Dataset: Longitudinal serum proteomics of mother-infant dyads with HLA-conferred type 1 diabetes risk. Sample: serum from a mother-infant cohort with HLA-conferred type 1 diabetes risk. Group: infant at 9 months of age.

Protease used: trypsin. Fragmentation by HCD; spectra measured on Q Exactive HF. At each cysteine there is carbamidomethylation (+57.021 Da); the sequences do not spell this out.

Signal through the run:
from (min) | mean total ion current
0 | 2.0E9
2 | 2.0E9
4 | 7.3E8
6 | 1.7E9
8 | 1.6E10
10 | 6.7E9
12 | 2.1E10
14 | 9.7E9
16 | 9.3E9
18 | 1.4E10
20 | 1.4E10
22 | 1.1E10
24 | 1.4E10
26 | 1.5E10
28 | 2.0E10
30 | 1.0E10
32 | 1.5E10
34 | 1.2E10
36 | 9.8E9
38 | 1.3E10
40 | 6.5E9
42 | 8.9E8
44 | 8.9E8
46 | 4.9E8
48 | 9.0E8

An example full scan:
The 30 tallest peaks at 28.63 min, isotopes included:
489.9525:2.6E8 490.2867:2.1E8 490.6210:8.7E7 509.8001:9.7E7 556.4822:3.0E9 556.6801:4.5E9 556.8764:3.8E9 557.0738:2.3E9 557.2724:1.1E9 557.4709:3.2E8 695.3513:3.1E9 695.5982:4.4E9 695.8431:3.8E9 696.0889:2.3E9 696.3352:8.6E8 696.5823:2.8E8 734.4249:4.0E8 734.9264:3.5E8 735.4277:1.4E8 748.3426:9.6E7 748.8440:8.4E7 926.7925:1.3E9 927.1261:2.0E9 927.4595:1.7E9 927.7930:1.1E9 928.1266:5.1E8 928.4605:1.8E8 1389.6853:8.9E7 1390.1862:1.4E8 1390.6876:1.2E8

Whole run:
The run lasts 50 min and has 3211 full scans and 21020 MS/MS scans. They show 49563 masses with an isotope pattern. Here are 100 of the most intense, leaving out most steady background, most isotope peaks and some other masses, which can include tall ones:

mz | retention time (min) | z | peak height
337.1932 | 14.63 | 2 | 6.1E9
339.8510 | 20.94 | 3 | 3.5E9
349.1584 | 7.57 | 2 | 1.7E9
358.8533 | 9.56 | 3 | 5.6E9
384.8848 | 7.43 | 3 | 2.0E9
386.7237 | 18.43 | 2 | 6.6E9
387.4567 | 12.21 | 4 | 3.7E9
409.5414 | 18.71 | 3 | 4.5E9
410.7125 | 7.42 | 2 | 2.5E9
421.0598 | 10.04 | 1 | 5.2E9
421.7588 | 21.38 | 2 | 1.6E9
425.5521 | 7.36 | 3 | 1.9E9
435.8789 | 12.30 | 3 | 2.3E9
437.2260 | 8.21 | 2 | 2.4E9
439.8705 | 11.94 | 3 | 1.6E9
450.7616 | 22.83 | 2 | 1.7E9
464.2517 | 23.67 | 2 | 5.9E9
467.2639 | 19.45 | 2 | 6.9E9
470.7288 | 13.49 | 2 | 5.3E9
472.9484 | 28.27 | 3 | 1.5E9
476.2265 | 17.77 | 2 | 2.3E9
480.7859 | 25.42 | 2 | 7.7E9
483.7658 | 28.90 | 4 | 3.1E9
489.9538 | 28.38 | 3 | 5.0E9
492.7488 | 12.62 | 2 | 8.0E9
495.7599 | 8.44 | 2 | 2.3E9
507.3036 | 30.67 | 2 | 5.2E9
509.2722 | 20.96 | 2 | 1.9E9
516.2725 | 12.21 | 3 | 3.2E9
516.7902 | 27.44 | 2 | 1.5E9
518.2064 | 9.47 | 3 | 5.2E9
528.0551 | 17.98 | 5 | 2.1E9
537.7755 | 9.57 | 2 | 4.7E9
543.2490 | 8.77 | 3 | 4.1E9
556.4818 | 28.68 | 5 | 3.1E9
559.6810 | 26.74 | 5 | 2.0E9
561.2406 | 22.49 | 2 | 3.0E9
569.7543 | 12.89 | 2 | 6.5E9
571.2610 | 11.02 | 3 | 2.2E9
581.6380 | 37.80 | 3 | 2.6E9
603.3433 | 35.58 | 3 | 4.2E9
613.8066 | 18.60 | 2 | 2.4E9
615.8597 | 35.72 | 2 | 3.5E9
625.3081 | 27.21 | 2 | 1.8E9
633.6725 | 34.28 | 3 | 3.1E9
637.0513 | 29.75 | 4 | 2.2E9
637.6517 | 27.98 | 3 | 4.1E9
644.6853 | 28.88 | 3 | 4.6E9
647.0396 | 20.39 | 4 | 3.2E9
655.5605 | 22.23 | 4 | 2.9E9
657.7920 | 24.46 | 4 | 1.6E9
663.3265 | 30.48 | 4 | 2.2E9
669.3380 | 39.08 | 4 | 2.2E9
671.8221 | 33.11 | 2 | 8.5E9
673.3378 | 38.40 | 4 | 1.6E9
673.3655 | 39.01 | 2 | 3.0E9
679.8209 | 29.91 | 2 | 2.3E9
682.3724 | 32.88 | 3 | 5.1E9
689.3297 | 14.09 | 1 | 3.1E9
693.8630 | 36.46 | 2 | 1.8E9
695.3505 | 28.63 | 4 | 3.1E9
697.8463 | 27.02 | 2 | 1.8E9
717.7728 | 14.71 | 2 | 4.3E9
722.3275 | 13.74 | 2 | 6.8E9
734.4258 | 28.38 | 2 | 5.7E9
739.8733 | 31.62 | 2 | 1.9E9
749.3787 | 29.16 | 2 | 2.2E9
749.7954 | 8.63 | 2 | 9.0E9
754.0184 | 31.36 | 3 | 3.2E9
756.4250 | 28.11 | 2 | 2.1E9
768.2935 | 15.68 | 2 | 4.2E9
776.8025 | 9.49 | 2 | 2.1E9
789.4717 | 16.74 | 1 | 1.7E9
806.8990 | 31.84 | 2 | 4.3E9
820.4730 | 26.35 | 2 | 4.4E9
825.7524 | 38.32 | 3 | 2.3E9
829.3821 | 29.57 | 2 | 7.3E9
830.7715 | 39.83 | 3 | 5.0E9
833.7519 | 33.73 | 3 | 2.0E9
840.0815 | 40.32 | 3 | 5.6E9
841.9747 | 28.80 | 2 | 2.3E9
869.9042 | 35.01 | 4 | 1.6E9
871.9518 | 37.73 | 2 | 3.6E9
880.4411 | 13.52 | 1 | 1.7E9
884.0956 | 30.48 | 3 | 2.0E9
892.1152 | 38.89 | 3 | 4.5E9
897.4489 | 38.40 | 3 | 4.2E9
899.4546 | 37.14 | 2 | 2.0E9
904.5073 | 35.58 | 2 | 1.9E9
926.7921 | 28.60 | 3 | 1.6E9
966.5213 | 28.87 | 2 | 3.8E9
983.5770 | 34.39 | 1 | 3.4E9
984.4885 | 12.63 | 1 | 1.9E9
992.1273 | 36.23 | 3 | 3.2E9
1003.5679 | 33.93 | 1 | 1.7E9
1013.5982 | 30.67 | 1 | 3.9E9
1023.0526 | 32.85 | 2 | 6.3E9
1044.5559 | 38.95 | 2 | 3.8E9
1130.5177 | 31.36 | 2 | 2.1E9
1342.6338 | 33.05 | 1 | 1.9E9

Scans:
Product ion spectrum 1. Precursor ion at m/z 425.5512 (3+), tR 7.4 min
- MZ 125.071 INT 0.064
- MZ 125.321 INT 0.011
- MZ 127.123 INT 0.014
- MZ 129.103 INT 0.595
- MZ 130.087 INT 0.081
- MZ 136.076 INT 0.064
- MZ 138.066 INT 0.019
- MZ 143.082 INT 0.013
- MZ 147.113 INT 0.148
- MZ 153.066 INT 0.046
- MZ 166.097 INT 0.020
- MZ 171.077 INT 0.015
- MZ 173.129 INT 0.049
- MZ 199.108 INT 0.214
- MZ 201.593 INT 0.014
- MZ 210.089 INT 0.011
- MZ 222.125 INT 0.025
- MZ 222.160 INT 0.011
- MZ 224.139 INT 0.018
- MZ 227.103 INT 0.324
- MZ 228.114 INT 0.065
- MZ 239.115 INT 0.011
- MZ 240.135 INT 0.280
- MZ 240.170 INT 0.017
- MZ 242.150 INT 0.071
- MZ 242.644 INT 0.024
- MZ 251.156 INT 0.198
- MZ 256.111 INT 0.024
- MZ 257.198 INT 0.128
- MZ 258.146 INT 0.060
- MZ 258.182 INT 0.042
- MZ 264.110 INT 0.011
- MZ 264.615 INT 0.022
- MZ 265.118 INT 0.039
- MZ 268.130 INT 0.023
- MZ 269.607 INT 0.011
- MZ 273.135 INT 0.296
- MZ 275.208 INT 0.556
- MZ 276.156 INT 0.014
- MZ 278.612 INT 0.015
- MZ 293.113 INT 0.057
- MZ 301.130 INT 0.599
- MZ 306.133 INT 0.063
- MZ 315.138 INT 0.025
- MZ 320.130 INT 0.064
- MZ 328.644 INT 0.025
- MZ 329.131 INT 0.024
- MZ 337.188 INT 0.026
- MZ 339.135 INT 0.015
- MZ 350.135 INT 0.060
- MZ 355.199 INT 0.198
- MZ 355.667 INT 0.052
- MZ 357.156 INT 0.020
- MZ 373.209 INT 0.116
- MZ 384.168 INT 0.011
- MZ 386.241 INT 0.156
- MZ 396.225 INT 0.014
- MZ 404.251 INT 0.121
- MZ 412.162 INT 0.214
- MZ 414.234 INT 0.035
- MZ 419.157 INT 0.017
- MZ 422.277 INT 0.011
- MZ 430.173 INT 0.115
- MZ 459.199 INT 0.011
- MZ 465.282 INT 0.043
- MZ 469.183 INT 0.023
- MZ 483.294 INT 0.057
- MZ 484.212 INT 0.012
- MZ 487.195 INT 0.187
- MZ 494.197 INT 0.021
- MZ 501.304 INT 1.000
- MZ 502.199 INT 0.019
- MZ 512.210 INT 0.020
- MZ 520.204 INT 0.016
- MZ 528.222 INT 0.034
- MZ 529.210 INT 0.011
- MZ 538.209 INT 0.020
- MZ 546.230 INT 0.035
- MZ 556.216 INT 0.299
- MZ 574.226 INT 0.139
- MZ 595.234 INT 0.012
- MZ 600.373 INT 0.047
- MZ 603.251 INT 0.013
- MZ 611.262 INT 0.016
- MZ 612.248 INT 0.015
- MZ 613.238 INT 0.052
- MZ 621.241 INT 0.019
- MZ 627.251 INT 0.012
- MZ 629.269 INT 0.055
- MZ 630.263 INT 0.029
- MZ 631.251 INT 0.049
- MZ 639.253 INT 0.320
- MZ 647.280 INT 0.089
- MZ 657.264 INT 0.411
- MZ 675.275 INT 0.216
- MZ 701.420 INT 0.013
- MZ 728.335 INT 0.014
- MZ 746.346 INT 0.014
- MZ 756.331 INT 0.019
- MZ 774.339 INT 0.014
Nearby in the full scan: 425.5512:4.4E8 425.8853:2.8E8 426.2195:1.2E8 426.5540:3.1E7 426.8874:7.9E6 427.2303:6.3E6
Sequence: HYEGSTVPEKK 0.99
Source protein: Haptoglobin (HP, P00738)
Assigned peaks:
147.113 y1
275.208 y2
404.251 y3
501.304 y4
251.156 y4²⁺
600.373 y5
701.420 y6
301.130 b2
430.173 b3
487.195 b4
574.226 b5
675.275 b6
774.339 b7
129.103 y1-H2O
130.087 y1-NH3
257.198 y2-H2O
258.182 y2-NH3
386.241 y3-H2O
483.294 y4-H2O
242.150 y4-H2O²⁺
242.644 y4-NH3²⁺
414.234 y8-H2O²⁺
412.162 b3-H2O
469.183 b4-H2O
556.216 b5-H2O
278.612 b5-H2O²⁺
657.264 b6-H2O
756.331 b7-H2O
273.135 a2
459.199 a4
546.230 a5
647.280 a6
746.346 a7
199.108 int. PE-CO
227.103 int. PE
240.135 int. EK-H2O
258.146 int. EK
265.118 int. YE-CO
293.113 int. YE
337.188 int. PEK-H2O
350.135 int. YEG
355.199 int. PEK
136.076 imm. Y

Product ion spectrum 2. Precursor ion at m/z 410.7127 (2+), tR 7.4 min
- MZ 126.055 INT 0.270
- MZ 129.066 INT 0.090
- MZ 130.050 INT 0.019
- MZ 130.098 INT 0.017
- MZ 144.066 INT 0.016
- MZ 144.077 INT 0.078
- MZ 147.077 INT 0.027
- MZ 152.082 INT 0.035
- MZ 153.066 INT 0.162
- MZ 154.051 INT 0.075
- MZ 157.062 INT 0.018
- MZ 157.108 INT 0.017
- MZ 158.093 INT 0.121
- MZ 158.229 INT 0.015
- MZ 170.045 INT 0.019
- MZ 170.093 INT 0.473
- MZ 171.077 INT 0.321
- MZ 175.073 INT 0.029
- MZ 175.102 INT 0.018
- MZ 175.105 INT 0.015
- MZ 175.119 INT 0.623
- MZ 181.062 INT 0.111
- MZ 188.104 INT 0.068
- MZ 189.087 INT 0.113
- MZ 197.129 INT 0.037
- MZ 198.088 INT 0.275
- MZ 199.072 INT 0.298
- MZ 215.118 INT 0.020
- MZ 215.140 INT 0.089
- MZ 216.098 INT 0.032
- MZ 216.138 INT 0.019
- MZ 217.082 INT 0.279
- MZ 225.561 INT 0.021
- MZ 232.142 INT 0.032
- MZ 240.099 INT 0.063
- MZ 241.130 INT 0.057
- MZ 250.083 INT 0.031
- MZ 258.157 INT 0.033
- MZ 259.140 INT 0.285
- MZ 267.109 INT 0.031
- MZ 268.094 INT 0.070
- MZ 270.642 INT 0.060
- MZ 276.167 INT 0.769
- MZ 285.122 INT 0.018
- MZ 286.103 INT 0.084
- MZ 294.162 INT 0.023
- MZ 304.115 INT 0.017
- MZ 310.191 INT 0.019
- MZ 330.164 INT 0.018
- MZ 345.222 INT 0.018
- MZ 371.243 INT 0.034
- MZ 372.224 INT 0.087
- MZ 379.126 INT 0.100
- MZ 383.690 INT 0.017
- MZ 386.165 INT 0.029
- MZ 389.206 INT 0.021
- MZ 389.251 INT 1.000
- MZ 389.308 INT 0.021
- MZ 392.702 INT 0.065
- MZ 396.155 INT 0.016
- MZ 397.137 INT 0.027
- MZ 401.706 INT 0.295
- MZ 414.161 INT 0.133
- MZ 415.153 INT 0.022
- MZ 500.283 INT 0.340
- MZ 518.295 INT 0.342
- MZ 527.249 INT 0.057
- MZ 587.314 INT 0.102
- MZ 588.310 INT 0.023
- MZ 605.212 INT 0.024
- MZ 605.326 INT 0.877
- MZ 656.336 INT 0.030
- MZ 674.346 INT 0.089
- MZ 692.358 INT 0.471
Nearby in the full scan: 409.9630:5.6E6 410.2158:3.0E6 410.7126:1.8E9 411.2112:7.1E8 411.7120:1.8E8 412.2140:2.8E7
Sequence: QSSEITR 0.99
Source protein: Alpha-2-macroglobulin (A2M, P01023)
Assigned peaks:
175.119 y1
276.167 y2
389.251 y3
518.295 y4
605.326 y5
692.358 y6
216.098 b2
157.108 y1-H2O
158.093 y1-NH3
258.157 y2-H2O
259.140 y2-NH3
371.243 y3-H2O
372.224 y3-NH3
500.283 y4-H2O
587.314 y5-H2O
294.162 y5-H2O²⁺
674.346 y6-H2O
198.088 b2-H2O
199.072 b2-NH3
285.122 b3-H2O
286.103 b3-NH3
414.161 b4-H2O
527.249 b5-H2O
188.104 a2
401.706 parent-H2O²⁺
147.077 int. SS-CO
157.062 int. SS-H2O
175.073 int. SS
189.087 int. SE-CO
197.129 int. IT-H2O
215.140 int. IT
217.082 int. SE
304.115 int. SSE
330.164 int. SEI

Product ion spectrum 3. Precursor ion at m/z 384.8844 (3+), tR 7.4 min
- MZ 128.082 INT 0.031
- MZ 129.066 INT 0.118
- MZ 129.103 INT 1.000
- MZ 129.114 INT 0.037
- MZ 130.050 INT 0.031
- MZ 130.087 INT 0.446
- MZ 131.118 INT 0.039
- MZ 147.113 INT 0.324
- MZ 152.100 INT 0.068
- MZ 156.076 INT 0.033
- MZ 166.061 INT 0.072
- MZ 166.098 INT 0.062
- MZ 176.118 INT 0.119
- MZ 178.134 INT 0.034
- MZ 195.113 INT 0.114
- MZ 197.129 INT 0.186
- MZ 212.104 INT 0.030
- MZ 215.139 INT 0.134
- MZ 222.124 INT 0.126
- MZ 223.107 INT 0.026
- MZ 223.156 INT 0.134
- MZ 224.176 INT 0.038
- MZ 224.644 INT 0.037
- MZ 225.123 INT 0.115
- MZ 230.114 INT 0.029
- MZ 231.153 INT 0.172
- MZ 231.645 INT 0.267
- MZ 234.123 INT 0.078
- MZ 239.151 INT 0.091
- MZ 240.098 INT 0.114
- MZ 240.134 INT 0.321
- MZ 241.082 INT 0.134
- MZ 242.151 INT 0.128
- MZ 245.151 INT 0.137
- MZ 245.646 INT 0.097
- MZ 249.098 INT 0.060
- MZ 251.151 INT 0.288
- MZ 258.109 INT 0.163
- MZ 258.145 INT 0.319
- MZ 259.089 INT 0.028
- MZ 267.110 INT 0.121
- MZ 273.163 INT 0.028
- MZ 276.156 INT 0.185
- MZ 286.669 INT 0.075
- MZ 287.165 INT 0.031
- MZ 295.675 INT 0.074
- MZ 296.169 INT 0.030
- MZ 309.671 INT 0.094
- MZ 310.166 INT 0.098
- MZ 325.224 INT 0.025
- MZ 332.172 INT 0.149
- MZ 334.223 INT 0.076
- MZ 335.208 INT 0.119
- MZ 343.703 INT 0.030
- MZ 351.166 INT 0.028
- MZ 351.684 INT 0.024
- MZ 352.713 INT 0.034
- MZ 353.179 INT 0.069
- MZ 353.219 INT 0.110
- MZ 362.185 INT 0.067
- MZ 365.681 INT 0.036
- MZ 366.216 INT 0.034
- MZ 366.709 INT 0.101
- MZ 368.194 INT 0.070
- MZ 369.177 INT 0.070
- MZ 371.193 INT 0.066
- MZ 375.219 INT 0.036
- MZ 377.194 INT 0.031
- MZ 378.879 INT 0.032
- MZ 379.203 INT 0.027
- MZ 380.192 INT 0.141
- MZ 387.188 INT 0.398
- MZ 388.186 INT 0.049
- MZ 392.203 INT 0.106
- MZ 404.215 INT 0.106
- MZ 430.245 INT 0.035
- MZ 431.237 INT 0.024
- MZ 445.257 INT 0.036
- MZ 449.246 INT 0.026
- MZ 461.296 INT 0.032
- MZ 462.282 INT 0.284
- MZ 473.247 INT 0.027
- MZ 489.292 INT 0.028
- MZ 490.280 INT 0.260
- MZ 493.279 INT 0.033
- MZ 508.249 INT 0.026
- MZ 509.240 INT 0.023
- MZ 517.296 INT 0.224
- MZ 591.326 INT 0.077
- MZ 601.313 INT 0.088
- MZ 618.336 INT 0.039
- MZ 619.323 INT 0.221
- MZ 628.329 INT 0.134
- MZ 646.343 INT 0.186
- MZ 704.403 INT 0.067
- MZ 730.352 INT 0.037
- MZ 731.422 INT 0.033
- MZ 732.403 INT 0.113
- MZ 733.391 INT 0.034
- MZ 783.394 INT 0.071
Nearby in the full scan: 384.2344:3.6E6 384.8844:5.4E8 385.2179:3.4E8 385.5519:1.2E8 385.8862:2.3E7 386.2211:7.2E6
Sequence: QKLHELQEK 0.99
Source protein: Apolipoprotein A-I (APOA1, P02647)
Assigned peaks:
147.113 y1
276.156 y2
404.215 y3
517.296 y4
646.343 y5
783.394 y6
392.203 y6²⁺
375.219 b6²⁺
129.103 y1-H2O
130.087 y1-NH3
258.145 y2-H2O
387.188 y3-NH3
628.329 y5-H2O
239.151 b2-H2O
240.134 b2-NH3
353.219 b3-NH3
489.292 b4-H2O
490.280 b4-NH3
245.151 b4-H2O²⁺
245.646 b4-NH3²⁺
618.336 b5-H2O
619.323 b5-NH3
309.671 b5-H2O²⁺
310.166 b5-NH3²⁺
731.422 b6-H2O
732.403 b6-NH3
366.216 b6-H2O²⁺
366.709 b6-NH3²⁺
430.245 b7-H2O²⁺
378.879 parent-H2O³⁺
223.156 int. LH-CO
230.114 int. QE-CO
240.098 int. QE-H2O
242.151 int. LQ
249.098 int. HE-H2O
251.151 int. LH
258.109 int. QE
267.110 int. HE
362.185 int. LHE-H2O
371.193 int. ELQ
380.192 int. LHE
493.279 int. LHEL
508.249 int. HELQ

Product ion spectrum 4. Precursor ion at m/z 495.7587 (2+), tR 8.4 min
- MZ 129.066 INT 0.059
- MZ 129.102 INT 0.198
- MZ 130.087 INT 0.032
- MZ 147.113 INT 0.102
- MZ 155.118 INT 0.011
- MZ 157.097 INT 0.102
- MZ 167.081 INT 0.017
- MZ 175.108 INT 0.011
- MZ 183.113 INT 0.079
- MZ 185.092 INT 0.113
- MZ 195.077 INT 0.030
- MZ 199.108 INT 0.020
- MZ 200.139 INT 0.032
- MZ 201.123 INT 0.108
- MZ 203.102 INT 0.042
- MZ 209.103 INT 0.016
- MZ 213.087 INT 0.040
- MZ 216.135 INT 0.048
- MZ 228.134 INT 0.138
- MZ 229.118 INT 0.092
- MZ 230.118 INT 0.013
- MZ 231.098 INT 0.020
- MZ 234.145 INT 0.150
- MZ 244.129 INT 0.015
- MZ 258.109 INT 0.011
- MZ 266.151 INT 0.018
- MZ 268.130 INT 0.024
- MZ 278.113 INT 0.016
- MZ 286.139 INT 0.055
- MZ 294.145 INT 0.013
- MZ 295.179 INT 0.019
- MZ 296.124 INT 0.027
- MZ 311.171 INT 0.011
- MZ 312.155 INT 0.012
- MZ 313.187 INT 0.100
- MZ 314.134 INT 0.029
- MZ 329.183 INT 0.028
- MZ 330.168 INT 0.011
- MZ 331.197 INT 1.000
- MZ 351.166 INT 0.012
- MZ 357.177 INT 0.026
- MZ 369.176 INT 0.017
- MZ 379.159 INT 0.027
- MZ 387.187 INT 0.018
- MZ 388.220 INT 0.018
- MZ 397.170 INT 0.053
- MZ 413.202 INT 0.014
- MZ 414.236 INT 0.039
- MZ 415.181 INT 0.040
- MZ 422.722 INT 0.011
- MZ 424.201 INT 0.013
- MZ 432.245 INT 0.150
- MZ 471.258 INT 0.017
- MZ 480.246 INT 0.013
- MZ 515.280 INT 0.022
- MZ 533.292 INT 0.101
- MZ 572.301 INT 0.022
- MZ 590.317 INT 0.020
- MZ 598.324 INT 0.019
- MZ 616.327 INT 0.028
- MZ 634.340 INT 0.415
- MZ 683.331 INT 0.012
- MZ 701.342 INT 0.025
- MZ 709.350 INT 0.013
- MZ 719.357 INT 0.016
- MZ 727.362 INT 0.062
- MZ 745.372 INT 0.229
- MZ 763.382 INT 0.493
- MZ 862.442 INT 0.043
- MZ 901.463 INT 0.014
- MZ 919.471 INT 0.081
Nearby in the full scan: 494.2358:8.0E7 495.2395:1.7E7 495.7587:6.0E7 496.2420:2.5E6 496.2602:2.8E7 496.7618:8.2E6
Sequence: AGVETTTPSK 0.99
Source protein: Immunoglobulin lambda constant 2 (IGLC2, P0DOY2) (or a close relative)
Assigned peaks:
147.113 y1
234.145 y2
331.197 y3
432.245 y4
533.292 y5
634.340 y6
763.382 y7
919.471 y9
129.066 b2
228.134 b3
357.177 b4
129.102 y1-H2O
130.087 y1-NH3
216.135 y2-H2O
313.187 y3-H2O
414.236 y4-H2O
515.280 y5-H2O
616.327 y6-H2O
745.372 y7-H2O
422.722 y8-H2O²⁺
901.463 y9-H2O
200.139 a3
329.183 a4
157.097 int. GV
167.081 int. PS-H2O
175.108 int. TT-CO
185.092 int. PS
199.108 int. TP
201.123 int. VE-CO
203.102 int. TT
213.087 int. ET-H2O
229.118 int. VE
231.098 int. ET
268.130 int. GVE-H2O
286.139 int. GVE
312.155 int. VET-H2O
330.168 int. VET
387.187 int. GVET

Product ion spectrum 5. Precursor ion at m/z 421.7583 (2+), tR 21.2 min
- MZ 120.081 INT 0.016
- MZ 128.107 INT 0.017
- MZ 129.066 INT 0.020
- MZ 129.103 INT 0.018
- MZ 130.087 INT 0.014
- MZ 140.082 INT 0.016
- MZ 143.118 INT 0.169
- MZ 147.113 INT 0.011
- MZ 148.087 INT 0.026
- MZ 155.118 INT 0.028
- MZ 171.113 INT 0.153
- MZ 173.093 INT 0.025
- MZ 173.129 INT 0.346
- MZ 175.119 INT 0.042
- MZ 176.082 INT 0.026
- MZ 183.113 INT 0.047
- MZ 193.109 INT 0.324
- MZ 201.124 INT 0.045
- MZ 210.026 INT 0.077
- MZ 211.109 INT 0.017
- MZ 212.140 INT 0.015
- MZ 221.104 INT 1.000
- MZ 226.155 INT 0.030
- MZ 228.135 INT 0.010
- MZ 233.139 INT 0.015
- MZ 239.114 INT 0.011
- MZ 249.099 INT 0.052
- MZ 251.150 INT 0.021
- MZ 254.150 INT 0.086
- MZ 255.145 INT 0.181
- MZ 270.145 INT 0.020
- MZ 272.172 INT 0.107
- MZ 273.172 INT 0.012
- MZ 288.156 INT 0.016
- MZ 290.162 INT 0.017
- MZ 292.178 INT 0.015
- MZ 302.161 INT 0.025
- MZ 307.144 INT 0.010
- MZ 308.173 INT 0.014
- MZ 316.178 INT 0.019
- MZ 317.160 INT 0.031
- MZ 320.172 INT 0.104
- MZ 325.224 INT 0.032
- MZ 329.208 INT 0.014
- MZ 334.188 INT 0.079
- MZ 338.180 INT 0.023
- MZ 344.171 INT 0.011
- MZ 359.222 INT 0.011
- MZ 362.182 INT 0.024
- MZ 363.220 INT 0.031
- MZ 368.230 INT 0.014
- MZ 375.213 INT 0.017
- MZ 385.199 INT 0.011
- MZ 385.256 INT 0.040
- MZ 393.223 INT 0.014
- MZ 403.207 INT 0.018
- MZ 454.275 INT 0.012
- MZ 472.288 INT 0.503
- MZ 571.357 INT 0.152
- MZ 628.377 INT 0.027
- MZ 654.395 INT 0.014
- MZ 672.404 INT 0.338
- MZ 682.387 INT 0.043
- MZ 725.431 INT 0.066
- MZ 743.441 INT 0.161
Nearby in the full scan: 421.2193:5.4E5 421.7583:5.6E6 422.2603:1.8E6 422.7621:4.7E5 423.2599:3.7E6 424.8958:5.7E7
Sequence: VATVSLPR 0.99
Source protein: Trypsin (P00761, Sus scrofa), a common contaminant
Assigned peaks:
175.119 y1
272.172 y2
385.256 y3
472.288 y4
571.357 y5
672.404 y6
743.441 y7
171.113 b2
255.145 y2-NH3
368.230 y3-NH3
454.275 y4-H2O
228.135 y4-NH3²⁺
654.395 y6-H2O
725.431 y7-H2O
363.220 y7-H2O²⁺
254.150 b3-H2O
143.118 a2
173.093 int. AT
173.129 int. TV-CO
183.113 int. TV-H2O
201.124 int. TV
270.145 int. TVS-H2O
288.156 int. TVS

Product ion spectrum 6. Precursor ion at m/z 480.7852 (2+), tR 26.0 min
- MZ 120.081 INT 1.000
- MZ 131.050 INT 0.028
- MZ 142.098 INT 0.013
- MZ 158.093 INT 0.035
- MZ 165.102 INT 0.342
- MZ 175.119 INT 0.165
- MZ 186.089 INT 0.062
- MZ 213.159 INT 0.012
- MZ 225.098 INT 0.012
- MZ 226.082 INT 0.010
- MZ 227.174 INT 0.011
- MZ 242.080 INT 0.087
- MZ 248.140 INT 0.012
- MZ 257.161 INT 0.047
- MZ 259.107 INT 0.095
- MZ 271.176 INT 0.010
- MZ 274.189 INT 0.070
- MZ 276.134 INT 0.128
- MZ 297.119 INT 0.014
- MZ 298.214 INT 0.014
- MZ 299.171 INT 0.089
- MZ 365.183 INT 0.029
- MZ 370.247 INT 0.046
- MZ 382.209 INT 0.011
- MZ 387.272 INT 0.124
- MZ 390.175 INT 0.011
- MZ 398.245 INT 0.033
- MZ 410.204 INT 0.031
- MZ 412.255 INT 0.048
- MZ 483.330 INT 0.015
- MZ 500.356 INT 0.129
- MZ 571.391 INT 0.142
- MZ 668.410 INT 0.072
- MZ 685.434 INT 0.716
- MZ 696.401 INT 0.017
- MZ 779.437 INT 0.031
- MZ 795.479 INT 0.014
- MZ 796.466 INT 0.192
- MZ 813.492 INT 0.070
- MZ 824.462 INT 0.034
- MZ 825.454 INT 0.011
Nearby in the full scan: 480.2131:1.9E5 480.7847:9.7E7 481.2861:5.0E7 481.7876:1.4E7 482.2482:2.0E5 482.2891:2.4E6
Sequence: FQNALLVR 0.50; alternatively FQNALIVR 0.50
Source protein: Albumin (ALB, P02768)
Assigned peaks (top candidate):
175.119 y1
274.189 y2
387.272 y3
500.356 y4
571.391 y5
685.434 y6
813.492 y7
276.134 b2
390.175 b3
158.093 y1-NH3
257.161 y2-NH3
370.247 y3-NH3
483.330 y4-NH3
668.410 y6-NH3
796.466 y7-NH3
259.107 b2-NH3
248.140 a2
213.159 int. LV
227.174 int. LL
298.214 int. ALL
299.171 int. NAL
412.255 int. NALL
120.081 imm. F

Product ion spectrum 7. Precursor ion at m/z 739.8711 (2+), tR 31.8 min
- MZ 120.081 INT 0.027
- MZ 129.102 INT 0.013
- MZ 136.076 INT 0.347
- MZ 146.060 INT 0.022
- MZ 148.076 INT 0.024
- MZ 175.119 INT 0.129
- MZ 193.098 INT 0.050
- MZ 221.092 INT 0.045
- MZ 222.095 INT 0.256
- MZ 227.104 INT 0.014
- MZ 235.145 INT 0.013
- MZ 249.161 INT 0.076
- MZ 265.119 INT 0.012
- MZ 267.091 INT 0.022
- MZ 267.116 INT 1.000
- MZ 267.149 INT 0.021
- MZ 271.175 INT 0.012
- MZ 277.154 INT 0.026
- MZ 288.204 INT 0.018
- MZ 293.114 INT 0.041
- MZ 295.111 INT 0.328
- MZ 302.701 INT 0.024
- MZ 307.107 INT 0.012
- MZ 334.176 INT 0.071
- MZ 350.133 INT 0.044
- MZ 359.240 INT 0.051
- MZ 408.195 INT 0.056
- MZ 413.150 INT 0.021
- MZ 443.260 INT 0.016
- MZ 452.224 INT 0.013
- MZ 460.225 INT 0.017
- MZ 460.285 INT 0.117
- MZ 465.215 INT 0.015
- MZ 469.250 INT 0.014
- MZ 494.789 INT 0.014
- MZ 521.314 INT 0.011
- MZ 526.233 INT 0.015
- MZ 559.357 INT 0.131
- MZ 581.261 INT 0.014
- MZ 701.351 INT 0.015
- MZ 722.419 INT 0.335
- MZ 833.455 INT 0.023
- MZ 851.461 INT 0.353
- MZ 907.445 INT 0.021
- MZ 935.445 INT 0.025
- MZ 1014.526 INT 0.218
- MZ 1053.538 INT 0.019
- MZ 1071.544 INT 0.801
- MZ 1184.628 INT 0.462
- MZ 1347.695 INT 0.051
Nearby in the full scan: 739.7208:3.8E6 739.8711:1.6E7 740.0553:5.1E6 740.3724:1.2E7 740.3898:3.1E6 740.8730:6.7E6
Sequence: MYLGYEYVTAIR 0.99
Source protein: Serotransferrin (TF, P02787)
Assigned peaks:
175.119 y1
288.204 y2
359.240 y3
460.285 y4
559.357 y5
722.419 y6
851.461 y7
1014.526 y8
1071.544 y9
1184.628 y10
1347.695 y11
295.111 b2
408.195 b3
465.215 b4
271.175 y2-NH3
443.260 y4-NH3
833.455 y7-H2O
1053.538 y9-H2O
267.116 a2
193.098 int. GY-CO
221.092 int. GY
249.161 int. YL-CO
265.119 int. YE-CO
277.154 int. YL
293.114 int. YE
334.176 int. YLG
350.133 int. GYE
136.076 imm. Y

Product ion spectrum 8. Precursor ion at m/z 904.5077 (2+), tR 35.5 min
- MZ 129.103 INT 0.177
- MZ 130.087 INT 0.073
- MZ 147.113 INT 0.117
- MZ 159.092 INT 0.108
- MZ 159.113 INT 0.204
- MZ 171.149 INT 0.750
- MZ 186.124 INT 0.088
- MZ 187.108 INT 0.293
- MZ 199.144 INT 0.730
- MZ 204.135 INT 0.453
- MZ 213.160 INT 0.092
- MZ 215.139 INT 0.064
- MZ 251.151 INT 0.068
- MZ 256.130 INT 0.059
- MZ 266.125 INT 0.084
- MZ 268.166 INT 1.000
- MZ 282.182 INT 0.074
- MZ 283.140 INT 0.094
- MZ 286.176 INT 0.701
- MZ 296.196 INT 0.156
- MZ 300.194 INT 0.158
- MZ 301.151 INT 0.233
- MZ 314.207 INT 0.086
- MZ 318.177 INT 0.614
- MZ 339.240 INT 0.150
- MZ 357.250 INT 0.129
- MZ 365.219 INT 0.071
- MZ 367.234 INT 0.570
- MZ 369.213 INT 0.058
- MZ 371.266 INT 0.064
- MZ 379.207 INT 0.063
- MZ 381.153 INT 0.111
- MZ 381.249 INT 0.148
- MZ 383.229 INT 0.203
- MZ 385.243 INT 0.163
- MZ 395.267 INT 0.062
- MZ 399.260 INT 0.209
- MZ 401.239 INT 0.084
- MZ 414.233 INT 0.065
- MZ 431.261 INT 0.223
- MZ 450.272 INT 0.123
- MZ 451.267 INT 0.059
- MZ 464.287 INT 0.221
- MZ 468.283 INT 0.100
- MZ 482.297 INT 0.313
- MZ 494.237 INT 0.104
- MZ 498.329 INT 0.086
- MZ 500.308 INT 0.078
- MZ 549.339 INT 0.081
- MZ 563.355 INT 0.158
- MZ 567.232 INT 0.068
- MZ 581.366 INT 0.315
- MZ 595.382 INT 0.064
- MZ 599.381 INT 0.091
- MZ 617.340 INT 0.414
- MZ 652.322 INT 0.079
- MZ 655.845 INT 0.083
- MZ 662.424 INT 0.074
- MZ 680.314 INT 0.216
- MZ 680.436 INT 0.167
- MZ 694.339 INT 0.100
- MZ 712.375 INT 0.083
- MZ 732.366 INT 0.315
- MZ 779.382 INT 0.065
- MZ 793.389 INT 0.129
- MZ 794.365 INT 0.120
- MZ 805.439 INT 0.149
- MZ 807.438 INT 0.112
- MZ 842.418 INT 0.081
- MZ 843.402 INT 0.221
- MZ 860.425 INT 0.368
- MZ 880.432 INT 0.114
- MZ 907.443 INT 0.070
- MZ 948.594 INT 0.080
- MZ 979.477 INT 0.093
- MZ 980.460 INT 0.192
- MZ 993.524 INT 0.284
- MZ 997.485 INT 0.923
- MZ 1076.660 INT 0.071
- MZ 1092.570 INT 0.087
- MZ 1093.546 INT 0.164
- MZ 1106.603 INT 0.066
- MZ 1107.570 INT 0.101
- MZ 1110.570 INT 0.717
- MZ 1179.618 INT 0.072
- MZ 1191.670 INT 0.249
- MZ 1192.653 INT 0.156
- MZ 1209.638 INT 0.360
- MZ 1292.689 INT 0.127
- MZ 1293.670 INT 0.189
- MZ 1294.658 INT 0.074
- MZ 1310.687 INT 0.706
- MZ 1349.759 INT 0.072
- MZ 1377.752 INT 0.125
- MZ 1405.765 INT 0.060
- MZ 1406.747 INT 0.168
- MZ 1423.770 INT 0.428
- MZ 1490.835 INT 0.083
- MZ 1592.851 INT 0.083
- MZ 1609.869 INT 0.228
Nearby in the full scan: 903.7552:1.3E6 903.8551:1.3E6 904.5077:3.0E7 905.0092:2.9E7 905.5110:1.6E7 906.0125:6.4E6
Sequence: VVSVLTVLHQDWLNGK 0.99
Source protein: Immunoglobulin gamma-1 heavy chain (P0DOX5) (or a close relative)
Assigned peaks:
147.113 y1
204.135 y2
318.177 y3
431.261 y4
617.340 y5
732.366 y6
860.425 y7
997.485 y8
1110.570 y9
1209.638 y10
1310.687 y11
655.845 y11²⁺
1423.770 y12
1609.869 y14
805.439 y14²⁺
199.144 b2
286.176 b3
385.243 b4
498.329 b5
599.381 b6
948.594 b9
1191.670 b11
1377.752 b12
1490.835 b13
129.103 y1-H2O
130.087 y1-NH3
186.124 y2-H2O
187.108 y2-NH3
301.151 y3-NH3
414.233 y4-NH3
842.418 y7-H2O
843.402 y7-NH3
979.477 y8-H2O
980.460 y8-NH3
1093.546 y9-NH3
1293.670 y11-NH3
1405.765 y12-H2O
1406.747 y12-NH3
1592.851 y14-NH3
268.166 b3-H2O
367.234 b4-H2O
581.366 b6-H2O
680.436 b7-H2O
171.149 a2
357.250 a4
1349.759 a12
213.160 int. VL
215.139 int. LT
251.151 int. LH
266.125 int. HQ
282.182 int. SVL-H2O
296.196 int. VLT-H2O
300.194 int. SVL
314.207 int. VLT
379.207 int. LHQ
381.153 int. HQD
399.260 int. VSVL
401.239 int. SVLT
451.267 int. TVLH
494.237 int. LHQD
567.232 int. HQDW
159.092 imm. W

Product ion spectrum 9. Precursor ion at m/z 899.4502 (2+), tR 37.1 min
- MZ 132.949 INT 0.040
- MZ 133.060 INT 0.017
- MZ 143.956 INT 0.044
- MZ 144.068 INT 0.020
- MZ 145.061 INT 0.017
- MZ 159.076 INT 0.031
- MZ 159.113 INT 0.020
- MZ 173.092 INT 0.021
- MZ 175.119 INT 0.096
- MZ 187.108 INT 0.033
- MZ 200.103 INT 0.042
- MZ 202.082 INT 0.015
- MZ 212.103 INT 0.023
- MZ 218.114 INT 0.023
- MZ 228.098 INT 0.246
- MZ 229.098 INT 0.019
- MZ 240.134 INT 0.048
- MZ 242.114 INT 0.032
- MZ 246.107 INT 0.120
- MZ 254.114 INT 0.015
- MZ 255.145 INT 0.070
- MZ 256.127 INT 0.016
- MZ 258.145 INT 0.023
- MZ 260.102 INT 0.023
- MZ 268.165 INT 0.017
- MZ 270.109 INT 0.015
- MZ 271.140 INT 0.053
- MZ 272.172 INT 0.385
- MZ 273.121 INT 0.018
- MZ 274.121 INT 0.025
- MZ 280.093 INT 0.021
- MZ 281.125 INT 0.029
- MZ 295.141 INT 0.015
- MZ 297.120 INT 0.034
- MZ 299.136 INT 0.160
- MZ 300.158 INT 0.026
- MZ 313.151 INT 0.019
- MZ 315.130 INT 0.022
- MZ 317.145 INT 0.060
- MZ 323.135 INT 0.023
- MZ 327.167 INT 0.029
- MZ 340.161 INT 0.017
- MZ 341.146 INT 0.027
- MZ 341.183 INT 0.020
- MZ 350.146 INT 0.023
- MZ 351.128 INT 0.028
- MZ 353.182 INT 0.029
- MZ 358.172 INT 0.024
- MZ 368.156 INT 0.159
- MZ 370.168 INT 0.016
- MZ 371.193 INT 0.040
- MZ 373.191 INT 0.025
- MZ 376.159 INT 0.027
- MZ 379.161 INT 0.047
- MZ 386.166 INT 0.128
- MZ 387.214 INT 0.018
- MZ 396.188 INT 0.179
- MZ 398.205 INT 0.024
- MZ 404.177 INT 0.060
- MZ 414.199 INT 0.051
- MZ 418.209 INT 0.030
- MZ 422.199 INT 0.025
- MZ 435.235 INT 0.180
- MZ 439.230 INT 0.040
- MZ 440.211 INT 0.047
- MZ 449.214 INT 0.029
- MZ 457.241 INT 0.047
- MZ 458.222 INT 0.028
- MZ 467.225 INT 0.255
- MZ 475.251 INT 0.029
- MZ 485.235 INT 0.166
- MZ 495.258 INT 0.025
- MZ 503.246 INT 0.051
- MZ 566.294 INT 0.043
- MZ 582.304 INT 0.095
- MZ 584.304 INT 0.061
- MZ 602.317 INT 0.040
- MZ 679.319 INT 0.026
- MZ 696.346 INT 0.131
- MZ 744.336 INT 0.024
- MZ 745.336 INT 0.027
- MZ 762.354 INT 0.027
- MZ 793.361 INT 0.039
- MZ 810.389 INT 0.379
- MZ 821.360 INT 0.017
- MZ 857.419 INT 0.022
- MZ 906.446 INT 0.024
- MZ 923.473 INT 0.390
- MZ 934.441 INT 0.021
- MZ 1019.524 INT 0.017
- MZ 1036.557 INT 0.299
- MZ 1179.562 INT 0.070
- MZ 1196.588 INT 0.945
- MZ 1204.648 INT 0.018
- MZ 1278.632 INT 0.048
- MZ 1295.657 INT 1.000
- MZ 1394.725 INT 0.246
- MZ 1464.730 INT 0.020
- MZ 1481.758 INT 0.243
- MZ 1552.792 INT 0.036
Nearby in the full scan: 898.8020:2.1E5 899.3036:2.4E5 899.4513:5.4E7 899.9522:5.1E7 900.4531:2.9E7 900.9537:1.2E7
Sequence: SGTASVVCLLNNFYPR 0.99
Source protein: Immunoglobulin kappa light chain (P0DOX7) (or a close relative)
Assigned peaks:
175.119 y1
272.172 y2
435.235 y3
582.304 y4
696.346 y5
810.389 y6
923.473 y7
1036.557 y8
1196.588 y9
1295.657 y10
1394.725 y11
1481.758 y12
1552.792 y13
145.061 b2
246.107 b3
317.145 b4
404.177 b5
503.246 b6
602.317 b7
255.145 y2-NH3
418.209 y3-NH3
679.319 y5-NH3
793.361 y6-NH3
906.446 y7-NH3
1019.524 y8-NH3
1179.562 y9-NH3
1278.632 y10-NH3
1464.730 y12-NH3
228.098 b3-H2O
299.136 b4-H2O
386.166 b5-H2O
485.235 b6-H2O
584.304 b7-H2O
744.336 b8-H2O
857.419 b9-H2O
218.114 a3
475.251 a6
159.076 int. GT
159.113 int. SV-CO
173.092 int. TA
187.108 int. SV
240.134 int. ASV-H2O
258.145 int. ASV
274.121 int. CL
373.191 int. VCL
376.159 int. NNF

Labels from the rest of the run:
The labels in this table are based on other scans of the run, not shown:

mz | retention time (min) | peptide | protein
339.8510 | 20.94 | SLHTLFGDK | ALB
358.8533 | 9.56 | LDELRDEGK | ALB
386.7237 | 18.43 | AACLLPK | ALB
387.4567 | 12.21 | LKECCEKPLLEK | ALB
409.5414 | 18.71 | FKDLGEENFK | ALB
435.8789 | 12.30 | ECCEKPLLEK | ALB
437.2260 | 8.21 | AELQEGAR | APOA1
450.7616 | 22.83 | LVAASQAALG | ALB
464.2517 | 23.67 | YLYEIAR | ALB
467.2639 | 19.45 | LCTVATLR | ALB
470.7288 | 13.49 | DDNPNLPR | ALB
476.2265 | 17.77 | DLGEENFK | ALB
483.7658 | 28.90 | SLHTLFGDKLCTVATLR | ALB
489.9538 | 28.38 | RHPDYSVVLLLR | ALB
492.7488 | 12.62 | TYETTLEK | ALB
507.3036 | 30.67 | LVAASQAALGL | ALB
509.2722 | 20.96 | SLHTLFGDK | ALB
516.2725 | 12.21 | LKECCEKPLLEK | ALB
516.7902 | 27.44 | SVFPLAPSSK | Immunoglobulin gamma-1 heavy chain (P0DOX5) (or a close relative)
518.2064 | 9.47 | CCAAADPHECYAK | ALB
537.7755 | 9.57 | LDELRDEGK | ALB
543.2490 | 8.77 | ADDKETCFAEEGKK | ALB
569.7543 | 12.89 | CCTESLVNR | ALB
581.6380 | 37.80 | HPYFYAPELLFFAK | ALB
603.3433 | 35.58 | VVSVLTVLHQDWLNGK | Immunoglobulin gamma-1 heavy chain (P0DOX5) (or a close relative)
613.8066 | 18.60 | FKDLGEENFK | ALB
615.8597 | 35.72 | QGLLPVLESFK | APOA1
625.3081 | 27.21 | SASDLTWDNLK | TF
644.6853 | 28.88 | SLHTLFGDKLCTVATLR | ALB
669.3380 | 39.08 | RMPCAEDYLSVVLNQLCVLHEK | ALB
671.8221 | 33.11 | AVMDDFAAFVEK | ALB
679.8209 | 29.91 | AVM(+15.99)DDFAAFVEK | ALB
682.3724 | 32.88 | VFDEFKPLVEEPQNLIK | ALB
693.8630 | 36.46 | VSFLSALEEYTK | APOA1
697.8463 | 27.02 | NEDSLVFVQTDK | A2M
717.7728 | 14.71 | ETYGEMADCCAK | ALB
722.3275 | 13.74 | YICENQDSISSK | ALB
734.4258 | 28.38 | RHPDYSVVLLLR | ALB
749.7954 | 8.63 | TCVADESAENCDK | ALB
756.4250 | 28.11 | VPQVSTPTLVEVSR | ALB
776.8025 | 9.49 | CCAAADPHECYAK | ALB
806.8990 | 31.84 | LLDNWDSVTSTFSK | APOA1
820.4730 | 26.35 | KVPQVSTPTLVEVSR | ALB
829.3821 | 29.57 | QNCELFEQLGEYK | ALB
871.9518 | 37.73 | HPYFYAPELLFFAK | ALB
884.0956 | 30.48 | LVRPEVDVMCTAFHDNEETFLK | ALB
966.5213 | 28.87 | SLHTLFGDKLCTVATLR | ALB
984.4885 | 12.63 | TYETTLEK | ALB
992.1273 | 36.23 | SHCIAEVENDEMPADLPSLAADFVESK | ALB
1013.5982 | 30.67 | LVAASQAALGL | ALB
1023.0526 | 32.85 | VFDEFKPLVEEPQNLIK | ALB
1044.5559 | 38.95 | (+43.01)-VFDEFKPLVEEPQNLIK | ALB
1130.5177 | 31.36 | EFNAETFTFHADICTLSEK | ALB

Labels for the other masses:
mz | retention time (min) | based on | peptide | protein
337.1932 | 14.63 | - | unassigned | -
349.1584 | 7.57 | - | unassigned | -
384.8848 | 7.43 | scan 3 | QKLHELQEK | APOA1
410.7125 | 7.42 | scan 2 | QSSEITR | A2M
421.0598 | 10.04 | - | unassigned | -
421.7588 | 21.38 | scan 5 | VATVSLPR | Trypsin (P00761) of Sus scrofa, a contaminant
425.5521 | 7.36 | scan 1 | HYEGSTVPEKK | HP
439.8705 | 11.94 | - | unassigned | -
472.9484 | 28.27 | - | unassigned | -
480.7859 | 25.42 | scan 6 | FQNALLVR (I or L uncertain) | ALB
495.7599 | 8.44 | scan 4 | AGVETTTPSK | IGLC2 (or a close relative)
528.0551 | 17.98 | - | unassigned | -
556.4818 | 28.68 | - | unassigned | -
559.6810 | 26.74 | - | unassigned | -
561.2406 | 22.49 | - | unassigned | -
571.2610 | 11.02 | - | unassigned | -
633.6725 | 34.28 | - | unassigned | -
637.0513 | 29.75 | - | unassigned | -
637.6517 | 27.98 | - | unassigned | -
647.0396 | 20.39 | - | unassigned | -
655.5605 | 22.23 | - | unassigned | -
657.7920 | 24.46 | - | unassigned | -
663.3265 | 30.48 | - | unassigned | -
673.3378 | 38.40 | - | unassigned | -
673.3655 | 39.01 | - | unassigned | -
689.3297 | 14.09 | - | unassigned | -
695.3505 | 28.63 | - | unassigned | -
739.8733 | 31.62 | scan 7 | MYLGYEYVTAIR | TF
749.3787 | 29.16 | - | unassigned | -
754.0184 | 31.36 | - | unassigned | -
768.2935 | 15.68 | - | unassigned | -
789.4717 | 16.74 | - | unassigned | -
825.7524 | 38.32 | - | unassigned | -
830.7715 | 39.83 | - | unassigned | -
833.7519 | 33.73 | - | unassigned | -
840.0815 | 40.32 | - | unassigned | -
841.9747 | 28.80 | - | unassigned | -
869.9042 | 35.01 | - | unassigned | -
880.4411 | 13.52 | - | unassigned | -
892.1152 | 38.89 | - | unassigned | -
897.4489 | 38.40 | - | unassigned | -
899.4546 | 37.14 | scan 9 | SGTASVVCLLNNFYPR | Immunoglobulin kappa light chain (P0DOX7) (or a close relative)
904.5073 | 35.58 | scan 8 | VVSVLTVLHQDWLNGK | Immunoglobulin gamma-1 heavy chain (P0DOX5) (or a close relative)
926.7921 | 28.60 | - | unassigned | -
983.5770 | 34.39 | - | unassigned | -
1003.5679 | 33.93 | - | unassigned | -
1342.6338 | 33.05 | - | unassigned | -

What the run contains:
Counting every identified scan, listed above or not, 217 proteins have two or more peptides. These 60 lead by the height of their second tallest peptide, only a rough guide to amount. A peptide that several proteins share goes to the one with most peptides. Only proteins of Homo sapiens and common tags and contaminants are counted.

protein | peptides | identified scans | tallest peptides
Albumin (ALB, P02768) | 236 | 1375 | 9.3E9 9.0E9 8.5E9
Apolipoprotein A-I (APOA1, P02647) | 53 | 182 | 4.3E9 3.5E9 2.4E9
Serotransferrin (TF, P02787) | 97 | 320 | 3.8E9 2.8E9 1.9E9
Alpha-2-macroglobulin (A2M, P01023) | 153 | 423 | 2.5E9 1.8E9 1.5E9
Immunoglobulin kappa light chain (P0DOX7) | 17 | 45 | 2.0E9 1.8E9 8.3E8
Immunoglobulin gamma-1 heavy chain (P0DOX5) | 39 | 115 | 4.2E9 1.5E9 1.5E9
Haptoglobin (HP, P00738) | 42 | 116 | 1.9E9 1.4E9 9.3E8
Trypsin (P00761, Sus scrofa), a common contaminant | 7 | 27 | 1.6E9 1.1E9 8.6E8
Alpha-1-antitrypsin (SERPINA1, P01009) | 49 | 124 | 1.3E9 8.9E8 8.3E8
Vitamin D-binding protein (GC, P02774) | 41 | 82 | 8.9E8 7.7E8 4.1E8
Apolipoprotein A-II (APOA2, P02652) | 16 | 44 | 1.2E9 6.9E8 6.3E8
Immunoglobulin lambda-1 light chain (P0DOX8) (or a close relative) | 11 | 28 | 9.6E8 6.6E8 5.6E8
Alpha-2-HS-glycoprotein (AHSG, P02765) | 16 | 51 | 6.3E8 6.3E8 3.4E8
Immunoglobulin heavy constant mu (IGHM, P01871) | 27 | 75 | 8.0E8 6.1E8 5.7E8
Alpha-1-acid glycoprotein 1 (ORM1, P02763) | 13 | 31 | 8.6E8 5.8E8 3.1E8
Complement C3 (C3, P01024) | 167 | 342 | 7.1E8 5.7E8 5.7E8
Hemopexin (HPX, P02790) | 37 | 107 | 6.8E8 5.5E8 4.2E8
Apolipoprotein A-IV (APOA4, P06727) | 46 | 91 | 3.7E8 3.5E8 3.5E8
Immunoglobulin kappa variable 3-20 (IGKV3-20, P01619) | 9 | 14 | 9.4E8 3.4E8 1.4E8
Ceruloplasmin (CP, P00450) | 71 | 143 | 3.9E8 3.1E8 3.0E8
Immunoglobulin heavy constant gamma 3 (IGHG3, P01860) | 11 | 31 | 4.0E8 2.9E8 1.9E8
Complement C4-B (C4B, P0C0L5) | 94 | 165 | 2.7E8 2.7E8 1.8E8
Kininogen-1 (KNG1, P01042) | 37 | 64 | 2.9E8 2.7E8 2.1E8
Immunoglobulin lambda constant 2 (IGLC2, P0DOY2) (or a close relative) | 3 | 7 | 2.3E9 2.7E8 3.3E7
Plasma protease C1 inhibitor (SERPING1, P05155) | 26 | 52 | 2.9E8 2.4E8 1.2E8
Beta-2-glycoprotein 1 (APOH, P02749) | 24 | 49 | 3.9E8 2.4E8 2.0E8
Hemoglobin subunit beta (HBB, P68871) | 12 | 29 | 4.4E8 2.4E8 2.4E8
Complement factor B (CFB, P00751) | 46 | 82 | 2.5E8 2.3E8 2.0E8
Hemoglobin subunit alpha (HBA1, P69905) | 9 | 18 | 2.8E8 2.3E8 2.2E8
Fibrinogen alpha chain (FGA, P02671) | 16 | 22 | 2.3E8 2.2E8 6.5E7
Alpha-1B-glycoprotein (A1BG, P04217) | 16 | 31 | 2.4E8 2.1E8 1.5E8
Alpha-1-antichymotrypsin (SERPINA3, P01011) | 36 | 69 | 2.9E8 2.0E8 1.9E8
Antithrombin-III (SERPINC1, P01008) | 33 | 63 | 3.1E8 2.0E8 1.9E8
Apolipoprotein C-III (APOC3, P02656) | 7 | 13 | 2.4E8 1.9E8 1.2E8
Inter-alpha-trypsin inhibitor heavy chain H2 (ITIH2, P19823) | 39 | 65 | 1.9E8 1.8E8 1.7E8
Immunoglobulin heavy variable 3-23 (IGHV3-23, P01764) | 6 | 18 | 2.4E8 1.8E8 3.3E7
Immunoglobulin heavy constant gamma 2 (IGHG2, P01859) | 6 | 17 | 5.0E8 1.7E8 5.9E7
Clusterin (CLU, P10909) | 19 | 36 | 1.9E8 1.6E8 1.3E8
Vitronectin (VTN, P04004) | 19 | 30 | 2.8E8 1.6E8 1.5E8
Complement factor H (CFH, P08603) | 72 | 124 | 1.7E8 1.5E8 1.4E8
Protein AMBP (AMBP, P02760) | 14 | 23 | 2.0E8 1.5E8 1.4E8
Inter-alpha-trypsin inhibitor heavy chain H1 (ITIH1, P19827) | 32 | 62 | 1.8E8 1.4E8 1.4E8
Immunoglobulin lambda variable 3-19 (IGLV3-19, P01714) | 7 | 10 | 1.7E8 1.4E8 2.1E7
Plasminogen (PLG, P00747) | 58 | 104 | 1.4E8 1.3E8 1.0E8
Inter-alpha-trypsin inhibitor heavy chain H4 (ITIH4, Q14624) | 45 | 78 | 2.0E8 1.3E8 1.2E8
Apolipoprotein B-100 (APOB, P04114) | 116 | 161 | 2.2E8 1.2E8 1.1E8
C4b-binding protein alpha chain (C4BPA, P04003) | 34 | 63 | 1.4E8 1.2E8 1.0E8
Histidine-rich glycoprotein (HRG, P04196) | 23 | 37 | 1.4E8 1.2E8 9.1E7
Prothrombin (F2, P00734) | 32 | 51 | 1.3E8 1.1E8 8.6E7
Immunoglobulin kappa variable 1-39 (IGKV1-39, P01597) | 7 | 16 | 2.3E8 1.1E8 1.6E7
Immunoglobulin heavy constant alpha 1 (IGHA1, P01876) | 6 | 10 | 1.4E8 1.1E8 8.2E7
Angiotensinogen (AGT, P01019) | 13 | 22 | 1.4E8 1.0E8 5.8E7
Apolipoprotein C-II (APOC2, P02655) | 6 | 9 | 1.7E8 1.0E8 6.4E7
Apolipoprotein C-I (APOC1, P02654) | 11 | 14 | 1.5E8 9.7E7 5.9E7
Immunoglobulin kappa variable 4-1 (IGKV4-1, P06312) | 4 | 10 | 1.1E8 9.5E7 8.5E7
Gelsolin (GSN, P06396) | 36 | 52 | 1.0E8 9.4E7 8.8E7
Alpha-1-acid glycoprotein 2 (ORM2, P19652) | 7 | 20 | 2.5E8 9.4E7 8.9E7
Immunoglobulin heavy variable 5-51 (IGHV5-51, A0A0C4DH38) | 5 | 10 | 1.7E8 9.4E7 8.9E7
Platelet basic protein (PPBP, P02775) | 7 | 10 | 9.9E7 8.8E7 8.2E7
Immunoglobulin alpha-2 heavy chain (P0DOX2) | 8 | 12 | 1.6E8 8.2E7 7.1E7